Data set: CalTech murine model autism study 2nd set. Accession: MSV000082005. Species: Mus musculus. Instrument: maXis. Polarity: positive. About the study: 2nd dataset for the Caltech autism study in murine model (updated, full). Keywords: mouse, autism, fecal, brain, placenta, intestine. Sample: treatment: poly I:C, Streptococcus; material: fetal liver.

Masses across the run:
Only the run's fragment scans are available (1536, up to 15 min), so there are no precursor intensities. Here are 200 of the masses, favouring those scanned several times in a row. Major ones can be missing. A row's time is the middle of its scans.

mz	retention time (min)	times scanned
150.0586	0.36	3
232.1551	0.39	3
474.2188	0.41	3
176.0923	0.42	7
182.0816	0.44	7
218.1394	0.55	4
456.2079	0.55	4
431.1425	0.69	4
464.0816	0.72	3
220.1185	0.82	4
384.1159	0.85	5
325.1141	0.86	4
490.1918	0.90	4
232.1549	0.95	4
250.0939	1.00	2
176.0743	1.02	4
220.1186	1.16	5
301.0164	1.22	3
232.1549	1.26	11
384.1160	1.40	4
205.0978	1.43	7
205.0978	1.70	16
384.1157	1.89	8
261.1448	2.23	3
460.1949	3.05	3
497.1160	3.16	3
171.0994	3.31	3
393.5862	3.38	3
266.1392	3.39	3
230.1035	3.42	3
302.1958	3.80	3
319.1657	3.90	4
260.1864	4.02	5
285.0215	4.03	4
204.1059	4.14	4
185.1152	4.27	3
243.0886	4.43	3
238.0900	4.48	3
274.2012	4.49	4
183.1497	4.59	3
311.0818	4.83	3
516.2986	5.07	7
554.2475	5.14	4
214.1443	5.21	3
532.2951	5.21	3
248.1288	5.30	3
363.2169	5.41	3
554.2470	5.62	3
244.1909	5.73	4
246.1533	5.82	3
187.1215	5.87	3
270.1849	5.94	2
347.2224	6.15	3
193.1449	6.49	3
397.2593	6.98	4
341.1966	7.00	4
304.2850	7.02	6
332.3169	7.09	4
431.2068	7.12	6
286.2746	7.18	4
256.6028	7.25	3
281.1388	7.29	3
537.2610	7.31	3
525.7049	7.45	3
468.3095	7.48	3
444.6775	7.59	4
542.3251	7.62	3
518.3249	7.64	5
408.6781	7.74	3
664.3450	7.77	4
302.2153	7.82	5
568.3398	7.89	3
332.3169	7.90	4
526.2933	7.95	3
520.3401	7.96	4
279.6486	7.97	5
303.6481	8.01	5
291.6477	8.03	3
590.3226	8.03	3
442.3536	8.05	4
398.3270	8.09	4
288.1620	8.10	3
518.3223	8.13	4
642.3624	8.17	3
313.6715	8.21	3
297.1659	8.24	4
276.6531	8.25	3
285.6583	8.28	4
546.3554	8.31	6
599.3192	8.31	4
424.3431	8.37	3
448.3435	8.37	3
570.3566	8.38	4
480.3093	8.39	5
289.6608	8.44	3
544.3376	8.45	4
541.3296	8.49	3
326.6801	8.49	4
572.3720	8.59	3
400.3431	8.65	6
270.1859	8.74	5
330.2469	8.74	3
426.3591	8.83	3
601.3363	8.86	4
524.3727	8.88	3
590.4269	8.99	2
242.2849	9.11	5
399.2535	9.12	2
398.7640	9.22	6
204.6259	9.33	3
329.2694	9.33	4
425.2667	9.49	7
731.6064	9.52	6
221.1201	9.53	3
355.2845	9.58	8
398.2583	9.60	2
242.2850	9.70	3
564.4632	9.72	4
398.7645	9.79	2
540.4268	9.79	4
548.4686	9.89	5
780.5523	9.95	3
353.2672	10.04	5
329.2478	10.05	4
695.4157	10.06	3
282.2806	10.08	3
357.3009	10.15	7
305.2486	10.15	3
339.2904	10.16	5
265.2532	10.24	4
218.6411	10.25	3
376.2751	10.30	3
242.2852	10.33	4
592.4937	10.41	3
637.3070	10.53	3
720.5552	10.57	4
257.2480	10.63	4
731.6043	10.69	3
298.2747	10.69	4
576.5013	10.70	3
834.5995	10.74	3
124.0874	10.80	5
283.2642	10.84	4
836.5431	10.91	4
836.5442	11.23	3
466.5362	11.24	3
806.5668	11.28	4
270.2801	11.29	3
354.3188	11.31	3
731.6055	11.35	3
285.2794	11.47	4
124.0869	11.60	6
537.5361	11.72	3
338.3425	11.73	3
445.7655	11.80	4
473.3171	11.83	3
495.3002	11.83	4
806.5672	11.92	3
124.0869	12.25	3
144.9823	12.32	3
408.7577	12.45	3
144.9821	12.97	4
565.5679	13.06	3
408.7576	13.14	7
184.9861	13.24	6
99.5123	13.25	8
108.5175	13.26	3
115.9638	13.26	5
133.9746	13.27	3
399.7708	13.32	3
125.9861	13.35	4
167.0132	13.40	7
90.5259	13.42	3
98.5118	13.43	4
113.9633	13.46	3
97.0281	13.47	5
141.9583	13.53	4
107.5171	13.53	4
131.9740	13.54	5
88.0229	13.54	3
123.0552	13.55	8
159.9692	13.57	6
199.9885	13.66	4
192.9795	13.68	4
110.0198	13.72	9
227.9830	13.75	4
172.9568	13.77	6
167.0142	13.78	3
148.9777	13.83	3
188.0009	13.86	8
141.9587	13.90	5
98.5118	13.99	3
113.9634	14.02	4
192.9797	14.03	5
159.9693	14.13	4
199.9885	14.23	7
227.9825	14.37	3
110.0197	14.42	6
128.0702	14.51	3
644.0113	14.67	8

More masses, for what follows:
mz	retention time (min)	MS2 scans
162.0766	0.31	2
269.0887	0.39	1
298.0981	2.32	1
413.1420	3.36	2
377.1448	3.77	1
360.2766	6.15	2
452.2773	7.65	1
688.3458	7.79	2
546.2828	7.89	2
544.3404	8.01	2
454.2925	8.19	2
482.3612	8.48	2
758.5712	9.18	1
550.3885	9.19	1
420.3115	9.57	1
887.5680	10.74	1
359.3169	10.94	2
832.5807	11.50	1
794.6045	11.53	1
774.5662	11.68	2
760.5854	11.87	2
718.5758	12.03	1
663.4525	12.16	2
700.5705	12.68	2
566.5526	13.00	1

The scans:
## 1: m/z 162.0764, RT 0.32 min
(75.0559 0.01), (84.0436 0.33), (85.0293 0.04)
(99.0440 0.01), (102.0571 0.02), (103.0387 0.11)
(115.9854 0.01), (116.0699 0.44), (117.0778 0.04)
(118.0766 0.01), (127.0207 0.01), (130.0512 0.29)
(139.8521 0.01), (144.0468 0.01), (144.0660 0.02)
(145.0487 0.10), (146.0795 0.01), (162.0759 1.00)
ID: Glutamic acid gamma methyl ester, C6H11NO4, [M+H]+, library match (level 2). SMILES COC(=O)CCC(N)C(=O)O.
Assigned peaks: m/z 84.0436 C4H6NO+ loss of C2H6O3 | m/z 85.0293 C4H5O2+ loss of C2H7NO2 | m/z 99.0440 C5H7O2+ loss of CH5NO2 | m/z 103.0387 C4H7O3+ loss of C2H5NO | m/z 116.0699 C5H10NO2+ loss of CH2O2 | m/z 144.0660 C6H10NO3+ loss of H2O | m/z 145.0487 C6H9O4+ loss of NH3 | m/z 162.0759 precursor

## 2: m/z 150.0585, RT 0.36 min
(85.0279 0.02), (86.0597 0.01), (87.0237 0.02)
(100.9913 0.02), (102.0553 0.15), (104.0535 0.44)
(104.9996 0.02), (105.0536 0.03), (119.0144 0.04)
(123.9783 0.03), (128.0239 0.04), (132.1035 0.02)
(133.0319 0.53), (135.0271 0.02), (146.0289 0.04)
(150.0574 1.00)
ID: [M+H]+ of C5H11NO2S, probably Methionine, CSCCC(N)C(=O)O. Estimated probability 0.90. Class: Carboxylic acids and derivatives.
Chance of each structure for C5H11NO2S [M+H]+: Methionine, CSCCC(N)C(=O)O, p=0.90 | not listed, p=0.10
Assigned peaks: m/z 85.0279 C4H5O2+ | m/z 102.0553 C4H8NO2+ loss of CH4S | m/z 104.0535 C4H10NS+ loss of CH2O2 | m/z 133.0319 C5H9O2S+ loss of NH3 | m/z 150.0574 precursor

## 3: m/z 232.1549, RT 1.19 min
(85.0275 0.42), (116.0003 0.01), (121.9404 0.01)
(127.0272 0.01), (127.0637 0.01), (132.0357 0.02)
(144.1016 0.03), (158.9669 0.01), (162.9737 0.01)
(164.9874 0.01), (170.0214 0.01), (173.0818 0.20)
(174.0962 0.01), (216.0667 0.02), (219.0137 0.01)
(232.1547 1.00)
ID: [M+H]+ of CAR 4:0, C11H21NO4 (rule-based lipid annotation).
Assigned peaks: m/z 85.0275 C4H5O2+ | m/z 144.1016 C7H14NO2+ loss of C4H8O2 | m/z 232.1547 precursor

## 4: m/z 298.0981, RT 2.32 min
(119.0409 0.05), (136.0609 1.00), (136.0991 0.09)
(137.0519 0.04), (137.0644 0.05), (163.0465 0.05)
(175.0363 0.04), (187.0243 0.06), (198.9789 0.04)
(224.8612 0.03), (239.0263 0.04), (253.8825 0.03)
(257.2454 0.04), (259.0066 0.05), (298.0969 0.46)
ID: Tentatively 5'-methylthioadenosine, CSCC1OC(n2cnc3c(N)ncnc32)C(O)C1O or a related isomer (C11H15N5O3S, [M+H]+). Estimated probability 0.57.
Chance of each structure for C11H15N5O3S [M+H]+: 5'-methylthioadenosine, CSCC1OC(n2cnc3c(N)ncnc32)C(O)C1O, p=0.33 | CSC1C(O)C(CO)OC1n1cnc2c(N)ncnc21, p=0.05 | CSC1C(CO)OC(n2cnc3c(N)ncnc32)C1O, p=0.04 | not listed, p=0.58
Assigned peaks: m/z 136.0609 C5H6N5+ | m/z 298.0969 precursor

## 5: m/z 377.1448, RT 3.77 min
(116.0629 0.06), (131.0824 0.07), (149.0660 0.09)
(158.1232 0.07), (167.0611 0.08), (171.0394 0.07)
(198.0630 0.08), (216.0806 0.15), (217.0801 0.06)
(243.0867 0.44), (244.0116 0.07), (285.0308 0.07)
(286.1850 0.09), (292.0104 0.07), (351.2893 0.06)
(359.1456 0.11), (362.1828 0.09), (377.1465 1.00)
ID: [M+H]+ of C17H20N4O6; best candidate, uncertain: Riboflavin, Cc1cc2nc3c(=O)[nH]c(=O)nc-3n(CC(O)C(O)C(O)CO)c2cc1C. Estimated probability 0.56. Class: Pteridines and derivatives.
Chance of each structure for C17H20N4O6 [M+H]+: Riboflavin, Cc1cc2nc3c(=O)[nH]c(=O)nc-3n(CC(O)C(O)C(O)CO)c2cc1C, p=0.56 | Cc1ccc2c(nc3c(=O)[nH]c(=O)nc-3n2CC(O)C(O)C(O)CO)c1C, p=0.06 | not listed, p=0.38
Assigned peaks: m/z 116.0629 C9H8+• | m/z 131.0824 C5H11N2O2+ | m/z 167.0611 C11H7N2+ | m/z 171.0394 C6H7N2O4+ | m/z 198.0630 C8H10N2O4+• | m/z 216.0806 C16H10N+ | m/z 217.0801 C8H13N2O5+

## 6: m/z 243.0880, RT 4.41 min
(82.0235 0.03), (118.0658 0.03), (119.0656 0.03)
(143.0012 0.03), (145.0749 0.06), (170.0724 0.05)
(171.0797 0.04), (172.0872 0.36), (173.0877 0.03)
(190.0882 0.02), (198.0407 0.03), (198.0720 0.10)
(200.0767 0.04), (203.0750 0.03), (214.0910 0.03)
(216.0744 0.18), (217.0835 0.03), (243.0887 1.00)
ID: [M+H]+ of C12H10N4O2, probably lumichrome, Cc1cc2nc3[nH]c(=O)[nH]c(=O)c3nc2cc1C. Estimated probability 0.84. Class: Pteridines and derivatives.
Chance of each structure for C12H10N4O2 [M+H]+: lumichrome, Cc1cc2nc3[nH]c(=O)[nH]c(=O)c3nc2cc1C, p=0.84 | not listed, p=0.16
Assigned peaks: m/z 118.0658 C8H8N+ | m/z 145.0749 C9H9N2+ loss of C3H2N2O2 | m/z 172.0872 C10H10N3+ loss of C2HNO2 | m/z 243.0887 precursor

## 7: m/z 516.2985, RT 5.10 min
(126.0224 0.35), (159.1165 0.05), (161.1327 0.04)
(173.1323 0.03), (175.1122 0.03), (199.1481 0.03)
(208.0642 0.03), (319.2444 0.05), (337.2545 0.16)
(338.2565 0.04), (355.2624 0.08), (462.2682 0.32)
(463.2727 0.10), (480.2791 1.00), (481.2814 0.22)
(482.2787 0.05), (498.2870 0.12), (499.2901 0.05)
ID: Level 3: C26H45NO7S | [M+H]+ | taurohyocholic acid or isomer | CC(CCC(=O)NCCS(=O)(=O)O)C1CCC2C3C(O)C(O)C4CC(O)CCC4(C)C3CCC12C. Compound class: Lipids and lipid-like molecules > Steroids and steroid derivatives.
Assigned peaks: m/z 126.0224 C2H8NO3S+ | m/z 319.2444 C21H35S+ | m/z 337.2545 C21H37OS+ | m/z 355.2624 C24H35O2+ | m/z 462.2682 C26H40NO4S+ loss of 3 H2O | m/z 480.2791 C26H42NO5S+ loss of 2 H2O | m/z 498.2870 C26H44NO6S+ loss of H2O

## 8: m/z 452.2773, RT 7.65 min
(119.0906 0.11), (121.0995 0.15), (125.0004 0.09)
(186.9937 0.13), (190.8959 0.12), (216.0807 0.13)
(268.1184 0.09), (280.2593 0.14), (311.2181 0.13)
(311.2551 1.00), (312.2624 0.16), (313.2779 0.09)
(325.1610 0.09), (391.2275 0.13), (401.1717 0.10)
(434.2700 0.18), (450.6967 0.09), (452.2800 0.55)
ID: Lipid: LPE 16:1 (C21H42NO7P, [M+H]+).

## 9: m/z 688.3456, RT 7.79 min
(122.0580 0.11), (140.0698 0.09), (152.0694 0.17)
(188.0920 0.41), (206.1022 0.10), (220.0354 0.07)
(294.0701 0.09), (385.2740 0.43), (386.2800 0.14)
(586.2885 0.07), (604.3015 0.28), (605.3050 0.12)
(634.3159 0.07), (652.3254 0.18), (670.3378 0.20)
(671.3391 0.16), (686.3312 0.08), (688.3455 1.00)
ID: Tentatively CCC=CCC=CCC=CCC=CCC=CCC=CCCC(=O)OC(CO)COP(=O)(O)OCCNCC1(O)OCC(O)C(O)C1O or a related isomer (C33H54NO12P, [M+H]+). Estimated probability 0.51.
Chance of each structure for C33H54NO12P [M+H]+: CCC=CCC=CCC=CCC=CCC=CCC=CCCC(=O)OC(CO)COP(=O)(O)OCCNCC1(O)OCC(O)C(O)C1O, p=0.37 | CCC=CCC=CCC=CCC=CCC=CCC=CCCC(=O)OCC(O)COP(=O)(O)OCCNCC1(O)OCC(O)C(O)C1O, p=0.33 | not listed, p=0.30
Assigned peaks: m/z 140.0698 C7H10NO2+ | m/z 152.0694 C8H10NO2+ | m/z 188.0920 C8H14NO4+ | m/z 206.1022 C8H16NO5+ | m/z 220.0354 C7H11NO5P+ | m/z 385.2740 C25H37O3+ | m/z 604.3015 C32H47NO8P+ | m/z 634.3159 C33H49NO9P+ loss of 3 H2O | m/z 652.3254 C33H51NO10P+ loss of 2 H2O | m/z 670.3378 C33H53NO11P+ loss of H2O | m/z 671.3391 C33H54NO11P+• | m/z 688.3455 precursor

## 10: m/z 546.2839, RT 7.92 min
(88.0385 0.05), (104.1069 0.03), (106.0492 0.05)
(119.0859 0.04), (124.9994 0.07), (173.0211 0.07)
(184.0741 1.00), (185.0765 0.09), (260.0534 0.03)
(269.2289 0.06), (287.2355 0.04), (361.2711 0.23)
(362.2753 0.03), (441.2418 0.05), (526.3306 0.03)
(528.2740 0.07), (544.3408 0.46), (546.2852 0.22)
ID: Probably LPS 20:4, C26H44NO9P, as [M+H]+. Estimated probability 0.89.
Assigned peaks: m/z 88.0385 C3H6NO2+ | m/z 106.0492 C3H8NO3+ | m/z 124.9994 C2H6O4P+ | m/z 173.0211 C3H10O6P+ | m/z 361.2711 C23H37O3+ | m/z 441.2418 C23H38O6P+ | m/z 528.2740 C26H43NO8P+ loss of H2O | m/z 546.2852 precursor

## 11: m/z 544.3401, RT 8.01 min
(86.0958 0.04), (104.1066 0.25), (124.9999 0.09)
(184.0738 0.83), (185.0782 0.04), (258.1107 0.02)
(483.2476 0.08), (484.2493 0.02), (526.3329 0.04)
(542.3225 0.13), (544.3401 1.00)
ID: Lipid: LPC 20:4 (C28H50NO7P, [M+H]+). The chain is known only by its carbons and double bonds.
Assigned peaks: m/z 86.0958 C5H12N+ | m/z 104.1066 C5H14NO+ | m/z 124.9999 C2H6O4P+ | m/z 184.0738 C5H15NO4P+ | m/z 544.3401 precursor

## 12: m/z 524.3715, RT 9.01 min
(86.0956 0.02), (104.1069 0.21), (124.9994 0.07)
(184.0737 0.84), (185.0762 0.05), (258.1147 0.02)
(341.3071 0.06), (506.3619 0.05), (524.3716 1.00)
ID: [M+H]+ of LPC 18:0, C26H54NO7P (rule-based lipid annotation).
Assigned peaks: m/z 104.1069 C5H14NO+ | m/z 124.9994 C2H6O4P+ | m/z 184.0737 C5H15NO4P+ | m/z 506.3619 C26H53NO6P+ loss of H2O | m/z 524.3716 precursor

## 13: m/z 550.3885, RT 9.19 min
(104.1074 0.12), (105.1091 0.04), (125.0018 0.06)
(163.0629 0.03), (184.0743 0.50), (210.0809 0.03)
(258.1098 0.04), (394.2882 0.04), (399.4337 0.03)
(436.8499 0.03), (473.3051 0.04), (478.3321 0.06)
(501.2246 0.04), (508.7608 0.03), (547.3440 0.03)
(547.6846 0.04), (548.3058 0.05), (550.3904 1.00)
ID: Level 3: LPC 20:1 | C28H56NO7P | [M+H]+. The chain is known only by its carbons and double bonds.
Assigned peaks: m/z 104.1074 C5H14NO+ | m/z 258.1098 C8H21NO6P+ | m/z 473.3051 C25H46O6P+ | m/z 550.3904 precursor

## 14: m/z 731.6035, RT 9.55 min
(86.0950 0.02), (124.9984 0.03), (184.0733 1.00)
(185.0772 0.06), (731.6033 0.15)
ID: Level 3: SM 36:1;O2 | C41H83N2O6P | [M+H]+. Sum composition; the individual chains are not resolved.
Assigned peaks: m/z 184.0733 C5H15NO4P+ | m/z 731.6033 precursor

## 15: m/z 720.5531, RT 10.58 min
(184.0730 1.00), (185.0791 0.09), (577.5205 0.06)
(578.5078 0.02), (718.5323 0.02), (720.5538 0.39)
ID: Lipid: PC 31:0 (C39H78NO8P, [M+H]+).
Assigned peaks: m/z 184.0730 C5H15NO4P+ | m/z 577.5205 C37H69O4+ | m/z 720.5538 precursor

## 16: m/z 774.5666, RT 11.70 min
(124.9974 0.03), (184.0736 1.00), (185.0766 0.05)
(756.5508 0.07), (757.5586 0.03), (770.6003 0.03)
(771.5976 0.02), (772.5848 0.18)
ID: A weak lead: PC 34:2;O, C42H80NO9P, [M+H]+. Estimated probability 0.77.
Assigned peaks: m/z 184.0736 C5H15NO4P+ | m/z 756.5508 C42H79NO8P+ loss of H2O

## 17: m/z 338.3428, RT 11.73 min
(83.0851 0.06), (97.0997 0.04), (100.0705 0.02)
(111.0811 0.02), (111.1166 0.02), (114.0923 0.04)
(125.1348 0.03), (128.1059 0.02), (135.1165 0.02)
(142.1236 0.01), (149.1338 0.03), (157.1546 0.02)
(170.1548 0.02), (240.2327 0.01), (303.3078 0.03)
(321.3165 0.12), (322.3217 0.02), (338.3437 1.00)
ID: Probably FA 22:1 amide, C22H43NO, as [M+H]+. Estimated probability 0.83.
Assigned peaks: m/z 83.0851 C6H11+ | m/z 111.0811 C7H11O+ | m/z 111.1166 C8H15+ | m/z 128.1059 C7H14NO+ | m/z 135.1165 C10H15+ | m/z 170.1548 C10H20NO+ | m/z 240.2327 C15H30NO+ loss of C7H14 | m/z 321.3165 C22H41O+ loss of NH3 | m/z 338.3437 precursor

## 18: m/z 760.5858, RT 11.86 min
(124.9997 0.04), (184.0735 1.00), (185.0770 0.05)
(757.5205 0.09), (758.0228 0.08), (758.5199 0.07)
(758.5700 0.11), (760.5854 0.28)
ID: Fragments are those of a phosphatidylcholine. Mass fits PC 34:1, C42H82NO8P, as [M+H]+.
Assigned peaks: m/z 184.0735 C5H15NO4P+ | m/z 760.5854 precursor

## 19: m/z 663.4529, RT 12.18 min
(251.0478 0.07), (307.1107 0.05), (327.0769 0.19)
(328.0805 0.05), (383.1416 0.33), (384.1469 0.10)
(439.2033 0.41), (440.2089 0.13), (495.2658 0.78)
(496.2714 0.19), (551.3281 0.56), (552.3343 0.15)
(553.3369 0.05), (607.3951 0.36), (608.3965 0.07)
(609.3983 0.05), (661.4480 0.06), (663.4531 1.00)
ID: C42H63O4P, seen as [M+H]+. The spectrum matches Tris(2,4-di-tert-butylphenyl)phosphate, CC(C)(C)c1ccc(OP(=O)(Oc2ccc(C(C)(C)C)cc2C(C)(C)C)Oc2ccc(C(C)(C)C)cc2C(C)(C)C)c(C(C)(C)C)c1 (MSI level 2). Compound class: Organic acids and derivatives > Organic phosphoric acids and derivatives.
Assigned peaks: m/z 327.0769 C18H16O4P+ | m/z 383.1416 C22H24O4P+ | m/z 439.2033 C26H32O4P+ | m/z 495.2658 C30H40O4P+ | m/z 551.3281 C34H48O4P+ | m/z 663.4531 precursor

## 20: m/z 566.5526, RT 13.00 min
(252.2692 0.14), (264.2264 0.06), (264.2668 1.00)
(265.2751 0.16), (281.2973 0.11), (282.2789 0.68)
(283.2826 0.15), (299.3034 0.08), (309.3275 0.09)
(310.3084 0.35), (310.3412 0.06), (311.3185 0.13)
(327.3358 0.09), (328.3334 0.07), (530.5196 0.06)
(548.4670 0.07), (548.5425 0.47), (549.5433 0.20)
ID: [M+H]+ of Cer 18:1;O2/18:0, C36H71NO3 (rule-based lipid annotation). Double-bond positions are not determined.
Assigned peaks: m/z 252.2692 C17H34N+ | m/z 264.2668 C18H34N+ | m/z 282.2789 C18H36NO+ | m/z 310.3084 C20H40NO+ | m/z 548.5425 C36H70NO2+ loss of H2O

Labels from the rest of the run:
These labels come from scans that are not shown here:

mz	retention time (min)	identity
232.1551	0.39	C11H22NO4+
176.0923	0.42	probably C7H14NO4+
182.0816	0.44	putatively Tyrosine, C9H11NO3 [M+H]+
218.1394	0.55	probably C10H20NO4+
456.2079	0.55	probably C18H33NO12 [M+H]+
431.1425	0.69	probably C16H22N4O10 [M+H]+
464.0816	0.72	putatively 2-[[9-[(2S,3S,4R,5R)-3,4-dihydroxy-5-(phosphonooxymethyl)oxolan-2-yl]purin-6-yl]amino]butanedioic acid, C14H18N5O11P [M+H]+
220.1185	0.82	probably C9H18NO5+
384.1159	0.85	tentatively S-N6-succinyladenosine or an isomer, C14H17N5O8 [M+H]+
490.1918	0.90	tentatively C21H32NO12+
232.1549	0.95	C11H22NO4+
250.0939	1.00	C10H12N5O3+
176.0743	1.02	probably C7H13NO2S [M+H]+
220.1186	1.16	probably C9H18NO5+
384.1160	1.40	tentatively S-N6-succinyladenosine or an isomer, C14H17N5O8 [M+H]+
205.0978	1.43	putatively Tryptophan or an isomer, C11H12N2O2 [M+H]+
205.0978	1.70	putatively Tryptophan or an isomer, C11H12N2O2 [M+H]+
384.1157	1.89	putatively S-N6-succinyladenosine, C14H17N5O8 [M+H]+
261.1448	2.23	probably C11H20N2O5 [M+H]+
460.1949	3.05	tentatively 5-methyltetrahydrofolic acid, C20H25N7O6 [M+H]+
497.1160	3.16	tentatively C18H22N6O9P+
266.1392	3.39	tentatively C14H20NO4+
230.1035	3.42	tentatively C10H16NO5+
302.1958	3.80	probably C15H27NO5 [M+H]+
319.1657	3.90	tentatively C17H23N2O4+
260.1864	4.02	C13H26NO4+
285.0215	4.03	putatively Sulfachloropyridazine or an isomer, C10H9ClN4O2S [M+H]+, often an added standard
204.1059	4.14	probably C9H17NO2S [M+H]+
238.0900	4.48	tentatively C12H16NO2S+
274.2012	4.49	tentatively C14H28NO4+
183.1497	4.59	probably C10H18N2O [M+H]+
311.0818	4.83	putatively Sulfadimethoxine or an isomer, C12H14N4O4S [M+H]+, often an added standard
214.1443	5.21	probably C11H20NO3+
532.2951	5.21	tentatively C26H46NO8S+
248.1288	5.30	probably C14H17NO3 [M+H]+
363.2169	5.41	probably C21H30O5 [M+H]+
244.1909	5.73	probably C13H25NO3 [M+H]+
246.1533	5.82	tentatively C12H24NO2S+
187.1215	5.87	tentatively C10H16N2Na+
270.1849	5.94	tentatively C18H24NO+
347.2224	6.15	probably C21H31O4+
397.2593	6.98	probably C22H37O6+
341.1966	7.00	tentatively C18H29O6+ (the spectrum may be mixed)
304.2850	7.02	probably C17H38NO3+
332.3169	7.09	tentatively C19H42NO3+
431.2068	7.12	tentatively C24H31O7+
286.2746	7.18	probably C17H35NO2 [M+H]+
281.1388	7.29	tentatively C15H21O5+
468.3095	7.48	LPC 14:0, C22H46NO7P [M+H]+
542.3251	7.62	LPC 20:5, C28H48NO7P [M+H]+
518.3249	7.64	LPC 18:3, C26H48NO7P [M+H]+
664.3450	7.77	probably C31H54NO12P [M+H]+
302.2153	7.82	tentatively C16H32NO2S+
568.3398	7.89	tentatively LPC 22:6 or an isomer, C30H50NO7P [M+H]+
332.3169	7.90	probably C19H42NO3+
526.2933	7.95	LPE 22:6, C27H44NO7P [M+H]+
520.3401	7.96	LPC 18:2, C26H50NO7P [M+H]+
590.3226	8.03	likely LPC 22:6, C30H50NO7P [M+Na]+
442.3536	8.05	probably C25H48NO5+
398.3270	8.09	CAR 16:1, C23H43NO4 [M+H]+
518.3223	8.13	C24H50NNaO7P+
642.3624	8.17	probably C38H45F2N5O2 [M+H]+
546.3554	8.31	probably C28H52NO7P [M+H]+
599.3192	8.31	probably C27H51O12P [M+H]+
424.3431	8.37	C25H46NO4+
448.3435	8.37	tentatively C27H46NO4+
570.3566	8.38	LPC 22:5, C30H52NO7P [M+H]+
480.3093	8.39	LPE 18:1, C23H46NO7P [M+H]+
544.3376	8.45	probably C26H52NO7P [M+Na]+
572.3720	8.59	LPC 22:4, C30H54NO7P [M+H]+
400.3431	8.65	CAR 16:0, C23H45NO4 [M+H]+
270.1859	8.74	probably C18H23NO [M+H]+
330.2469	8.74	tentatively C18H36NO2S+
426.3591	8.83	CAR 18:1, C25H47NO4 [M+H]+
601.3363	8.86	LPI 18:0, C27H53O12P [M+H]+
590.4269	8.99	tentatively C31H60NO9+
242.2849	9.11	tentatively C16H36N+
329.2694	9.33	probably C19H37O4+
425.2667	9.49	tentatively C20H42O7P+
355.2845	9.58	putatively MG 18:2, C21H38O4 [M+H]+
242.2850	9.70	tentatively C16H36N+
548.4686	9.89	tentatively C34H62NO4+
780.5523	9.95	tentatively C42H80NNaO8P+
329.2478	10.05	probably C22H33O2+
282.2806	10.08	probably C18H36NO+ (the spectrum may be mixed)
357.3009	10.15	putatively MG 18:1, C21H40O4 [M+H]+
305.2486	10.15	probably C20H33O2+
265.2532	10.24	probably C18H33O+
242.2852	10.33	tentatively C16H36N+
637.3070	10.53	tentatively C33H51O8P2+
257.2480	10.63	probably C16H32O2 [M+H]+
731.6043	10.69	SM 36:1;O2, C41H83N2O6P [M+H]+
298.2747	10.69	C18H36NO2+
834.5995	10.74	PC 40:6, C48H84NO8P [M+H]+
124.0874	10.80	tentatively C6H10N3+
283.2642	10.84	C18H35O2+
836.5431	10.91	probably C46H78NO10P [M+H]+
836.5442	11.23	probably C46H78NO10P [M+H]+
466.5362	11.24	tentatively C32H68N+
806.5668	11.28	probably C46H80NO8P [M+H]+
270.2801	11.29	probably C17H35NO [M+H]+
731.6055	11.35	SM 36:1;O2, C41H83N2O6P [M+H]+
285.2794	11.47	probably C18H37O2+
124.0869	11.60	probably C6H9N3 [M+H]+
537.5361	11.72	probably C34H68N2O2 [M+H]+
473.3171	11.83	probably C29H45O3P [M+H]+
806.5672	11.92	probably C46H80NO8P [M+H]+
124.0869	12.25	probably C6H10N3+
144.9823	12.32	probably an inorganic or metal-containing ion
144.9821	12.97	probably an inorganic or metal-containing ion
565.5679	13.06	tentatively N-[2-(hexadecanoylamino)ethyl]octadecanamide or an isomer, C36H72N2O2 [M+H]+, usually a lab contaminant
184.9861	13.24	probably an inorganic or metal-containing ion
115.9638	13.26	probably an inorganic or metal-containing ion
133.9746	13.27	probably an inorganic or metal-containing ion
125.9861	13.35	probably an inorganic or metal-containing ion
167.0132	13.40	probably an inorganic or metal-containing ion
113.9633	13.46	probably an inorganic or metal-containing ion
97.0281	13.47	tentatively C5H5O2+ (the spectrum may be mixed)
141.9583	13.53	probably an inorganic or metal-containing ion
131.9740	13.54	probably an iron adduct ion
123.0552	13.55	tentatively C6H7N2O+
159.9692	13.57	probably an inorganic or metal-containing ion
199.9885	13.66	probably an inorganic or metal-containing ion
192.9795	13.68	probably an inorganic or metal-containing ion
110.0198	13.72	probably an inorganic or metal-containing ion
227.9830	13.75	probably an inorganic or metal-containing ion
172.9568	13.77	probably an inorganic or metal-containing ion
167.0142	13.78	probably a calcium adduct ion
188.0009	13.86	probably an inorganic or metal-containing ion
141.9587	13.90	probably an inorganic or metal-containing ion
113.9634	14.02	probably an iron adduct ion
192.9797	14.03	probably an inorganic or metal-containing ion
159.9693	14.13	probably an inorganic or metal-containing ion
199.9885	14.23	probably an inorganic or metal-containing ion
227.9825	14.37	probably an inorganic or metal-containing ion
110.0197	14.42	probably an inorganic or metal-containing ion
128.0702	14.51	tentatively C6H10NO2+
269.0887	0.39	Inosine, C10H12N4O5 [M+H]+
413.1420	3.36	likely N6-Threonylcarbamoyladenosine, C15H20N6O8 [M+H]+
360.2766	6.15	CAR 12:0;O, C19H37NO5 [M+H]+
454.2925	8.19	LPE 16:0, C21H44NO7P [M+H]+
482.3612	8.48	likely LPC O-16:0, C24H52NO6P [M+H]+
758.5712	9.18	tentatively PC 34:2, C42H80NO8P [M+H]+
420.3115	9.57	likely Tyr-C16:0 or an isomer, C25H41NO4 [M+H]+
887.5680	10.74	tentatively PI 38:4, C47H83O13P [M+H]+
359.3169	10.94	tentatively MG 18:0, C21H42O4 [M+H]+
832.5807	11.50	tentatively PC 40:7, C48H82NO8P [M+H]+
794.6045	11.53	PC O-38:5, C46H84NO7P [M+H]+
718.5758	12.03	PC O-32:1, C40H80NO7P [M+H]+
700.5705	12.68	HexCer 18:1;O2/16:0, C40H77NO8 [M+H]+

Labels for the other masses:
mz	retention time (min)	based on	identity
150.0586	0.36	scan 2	likely Methionine, C5H11NO2S [M+H]+
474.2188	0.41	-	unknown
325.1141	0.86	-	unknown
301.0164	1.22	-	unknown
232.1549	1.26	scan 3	CAR 4:0, C11H21NO4 [M+H]+
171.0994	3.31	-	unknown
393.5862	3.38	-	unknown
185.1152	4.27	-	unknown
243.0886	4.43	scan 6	likely lumichrome, C12H10N4O2 [M+H]+
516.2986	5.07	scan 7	tentatively taurohyocholic acid or an isomer, C26H45NO7S [M+H]+
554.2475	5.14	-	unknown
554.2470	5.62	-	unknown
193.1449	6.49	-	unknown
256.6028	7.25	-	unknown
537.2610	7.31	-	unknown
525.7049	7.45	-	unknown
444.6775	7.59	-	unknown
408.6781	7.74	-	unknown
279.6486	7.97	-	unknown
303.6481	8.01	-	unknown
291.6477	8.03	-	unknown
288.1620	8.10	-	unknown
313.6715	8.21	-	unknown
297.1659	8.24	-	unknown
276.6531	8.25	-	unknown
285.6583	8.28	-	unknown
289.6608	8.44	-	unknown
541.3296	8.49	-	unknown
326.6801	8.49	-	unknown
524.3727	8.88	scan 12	LPC 18:0, C26H54NO7P [M+H]+
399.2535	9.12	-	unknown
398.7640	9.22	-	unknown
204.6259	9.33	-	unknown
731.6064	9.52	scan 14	SM 36:1;O2, C41H83N2O6P [M+H]+
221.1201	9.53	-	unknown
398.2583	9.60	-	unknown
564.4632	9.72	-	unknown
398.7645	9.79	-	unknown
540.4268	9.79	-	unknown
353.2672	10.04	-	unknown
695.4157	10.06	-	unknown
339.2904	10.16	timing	probably [M+H-H2O]+ of the molecule that gives 357.3009 (putatively MG 18:1)
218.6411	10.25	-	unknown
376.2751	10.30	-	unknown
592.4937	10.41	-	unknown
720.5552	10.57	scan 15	PC 31:0, C39H78NO8P [M+H]+
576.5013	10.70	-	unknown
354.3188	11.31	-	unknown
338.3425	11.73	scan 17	likely FA 22:1 amide, C22H43NO [M+H]+, usually a lab contaminant
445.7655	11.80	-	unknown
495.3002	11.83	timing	probably [M+Na]+ of the molecule that gives 473.3171 (C29H45O3P)
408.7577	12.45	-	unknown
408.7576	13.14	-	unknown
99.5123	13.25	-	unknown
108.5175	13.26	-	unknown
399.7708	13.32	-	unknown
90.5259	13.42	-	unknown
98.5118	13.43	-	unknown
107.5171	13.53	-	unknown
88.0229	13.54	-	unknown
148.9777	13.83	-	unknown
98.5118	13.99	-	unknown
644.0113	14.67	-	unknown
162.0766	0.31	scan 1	putatively Glutamic acid gamma methyl ester, C6H11NO4 [M+H]+
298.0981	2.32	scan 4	tentatively 5'-methylthioadenosine or an isomer, C11H15N5O3S [M+H]+
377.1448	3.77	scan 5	tentatively Riboflavin, C17H20N4O6 [M+H]+
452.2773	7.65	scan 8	LPE 16:1, C21H42NO7P [M+H]+
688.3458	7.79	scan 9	tentatively CCC=CCC=CCC=CCC=CCC=CCC=CCCC(=O)OC(CO)COP(=O)(O)OCCNCC1(O)OCC(O)C(O)C1O or an isomer, C33H54NO12P [M+H]+
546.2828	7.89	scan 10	likely LPS 20:4, C26H44NO9P [M+H]+
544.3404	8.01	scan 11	LPC 20:4, C28H50NO7P [M+H]+
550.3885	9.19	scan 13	LPC 20:1, C28H56NO7P [M+H]+
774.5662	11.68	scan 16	tentatively PC 34:2;O, C42H80NO9P [M+H]+
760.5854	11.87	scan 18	PC 34:1, C42H82NO8P [M+H]+
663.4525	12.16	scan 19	putatively Tris(2,4-di-tert-butylphenyl)phosphate, C42H63O4P [M+H]+, usually a lab contaminant
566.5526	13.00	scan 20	Cer 18:1;O2/18:0, C36H71NO3 [M+H]+

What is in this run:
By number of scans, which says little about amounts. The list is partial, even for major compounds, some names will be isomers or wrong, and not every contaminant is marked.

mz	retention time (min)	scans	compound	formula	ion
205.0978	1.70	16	putatively Tryptophan or an isomer	C11H12N2O2	[M+H]+
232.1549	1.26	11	CAR 4:0	C11H21NO4	[M+H]+
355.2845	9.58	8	putatively MG 18:2	C21H38O4	[M+H]+
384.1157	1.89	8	putatively S-N6-succinyladenosine	C14H17N5O8	[M+H]+
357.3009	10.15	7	putatively MG 18:1	C21H40O4	[M+H]+
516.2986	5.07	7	tentatively taurohyocholic acid or an isomer	C26H45NO7S	[M+H]+
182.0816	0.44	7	putatively Tyrosine	C9H11NO3	[M+H]+
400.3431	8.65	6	CAR 16:0	C23H45NO4	[M+H]+
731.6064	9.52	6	SM 36:1;O2	C41H83N2O6P	[M+H]+
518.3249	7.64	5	LPC 18:3	C26H48NO7P	[M+H]+
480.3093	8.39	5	LPE 18:1	C23H46NO7P	[M+H]+
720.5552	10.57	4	PC 31:0	C39H78NO8P	[M+H]+
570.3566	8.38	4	LPC 22:5	C30H52NO7P	[M+H]+
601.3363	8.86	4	LPI 18:0	C27H53O12P	[M+H]+
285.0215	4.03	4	putatively Sulfachloropyridazine or an isomer, often an added standard	C10H9ClN4O2S	[M+H]+
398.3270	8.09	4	CAR 16:1	C23H43NO4	[M+H]+
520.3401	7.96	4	LPC 18:2	C26H50NO7P	[M+H]+
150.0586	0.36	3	likely Methionine	C5H11NO2S	[M+H]+
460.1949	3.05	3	tentatively 5-methyltetrahydrofolic acid	C20H25N7O6	[M+H]+
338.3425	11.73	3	likely FA 22:1 amide, usually a lab contaminant	C22H43NO	[M+H]+
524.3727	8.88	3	LPC 18:0	C26H54NO7P	[M+H]+
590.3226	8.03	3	likely LPC 22:6	C30H50NO7P	[M+Na]+
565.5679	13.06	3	tentatively N-[2-(hexadecanoylamino)ethyl]octadecanamide or an isomer, usually a lab contaminant	C36H72N2O2	[M+H]+
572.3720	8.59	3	LPC 22:4	C30H54NO7P	[M+H]+
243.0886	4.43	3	likely lumichrome	C12H10N4O2	[M+H]+
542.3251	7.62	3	LPC 20:5	C28H48NO7P	[M+H]+
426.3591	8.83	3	CAR 18:1	C25H47NO4	[M+H]+
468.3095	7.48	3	LPC 14:0	C22H46NO7P	[M+H]+
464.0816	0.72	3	putatively 2-[[9-[(2S,3S,4R,5R)-3,4-dihydroxy-5-(phosphonooxymethyl)oxolan-2-yl]purin-6-yl]amino]butanedioic acid	C14H18N5O11P	[M+H]+
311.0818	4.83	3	putatively Sulfadimethoxine or an isomer, often an added standard	C12H14N4O4S	[M+H]+
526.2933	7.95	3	LPE 22:6	C27H44NO7P	[M+H]+
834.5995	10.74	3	PC 40:6	C48H84NO8P	[M+H]+
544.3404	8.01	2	LPC 20:4	C28H50NO7P	[M+H]+
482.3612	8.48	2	likely LPC O-16:0	C24H52NO6P	[M+H]+
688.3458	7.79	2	tentatively CCC=CCC=CCC=CCC=CCC=CCC=CCCC(=O)OC(CO)COP(=O)(O)OCCNCC1(O)OCC(O)C(O)C1O or an isomer	C33H54NO12P	[M+H]+
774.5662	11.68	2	tentatively PC 34:2;O	C42H80NO9P	[M+H]+
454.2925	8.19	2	LPE 16:0	C21H44NO7P	[M+H]+
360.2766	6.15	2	CAR 12:0;O	C19H37NO5	[M+H]+
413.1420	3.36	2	likely N6-Threonylcarbamoyladenosine	C15H20N6O8	[M+H]+
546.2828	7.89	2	likely LPS 20:4	C26H44NO9P	[M+H]+
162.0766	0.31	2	putatively Glutamic acid gamma methyl ester	C6H11NO4	[M+H]+
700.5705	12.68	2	HexCer 18:1;O2/16:0	C40H77NO8	[M+H]+
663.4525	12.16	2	putatively Tris(2,4-di-tert-butylphenyl)phosphate, usually a lab contaminant	C42H63O4P	[M+H]+
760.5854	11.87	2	PC 34:1	C42H82NO8P	[M+H]+
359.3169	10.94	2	tentatively MG 18:0	C21H42O4	[M+H]+
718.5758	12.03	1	PC O-32:1	C40H80NO7P	[M+H]+
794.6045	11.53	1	PC O-38:5	C46H84NO7P	[M+H]+
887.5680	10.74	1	tentatively PI 38:4	C47H83O13P	[M+H]+
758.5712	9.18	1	tentatively PC 34:2	C42H80NO8P	[M+H]+
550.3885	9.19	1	LPC 20:1	C28H56NO7P	[M+H]+
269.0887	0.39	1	Inosine	C10H12N4O5	[M+H]+
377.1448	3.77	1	tentatively Riboflavin	C17H20N4O6	[M+H]+
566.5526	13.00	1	Cer 18:1;O2/18:0	C36H71NO3	[M+H]+
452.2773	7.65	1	LPE 16:1	C21H42NO7P	[M+H]+
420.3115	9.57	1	likely Tyr-C16:0 or an isomer	C25H41NO4	[M+H]+
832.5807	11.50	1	tentatively PC 40:7	C48H82NO8P	[M+H]+
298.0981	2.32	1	tentatively 5'-methylthioadenosine or an isomer	C11H15N5O3S	[M+H]+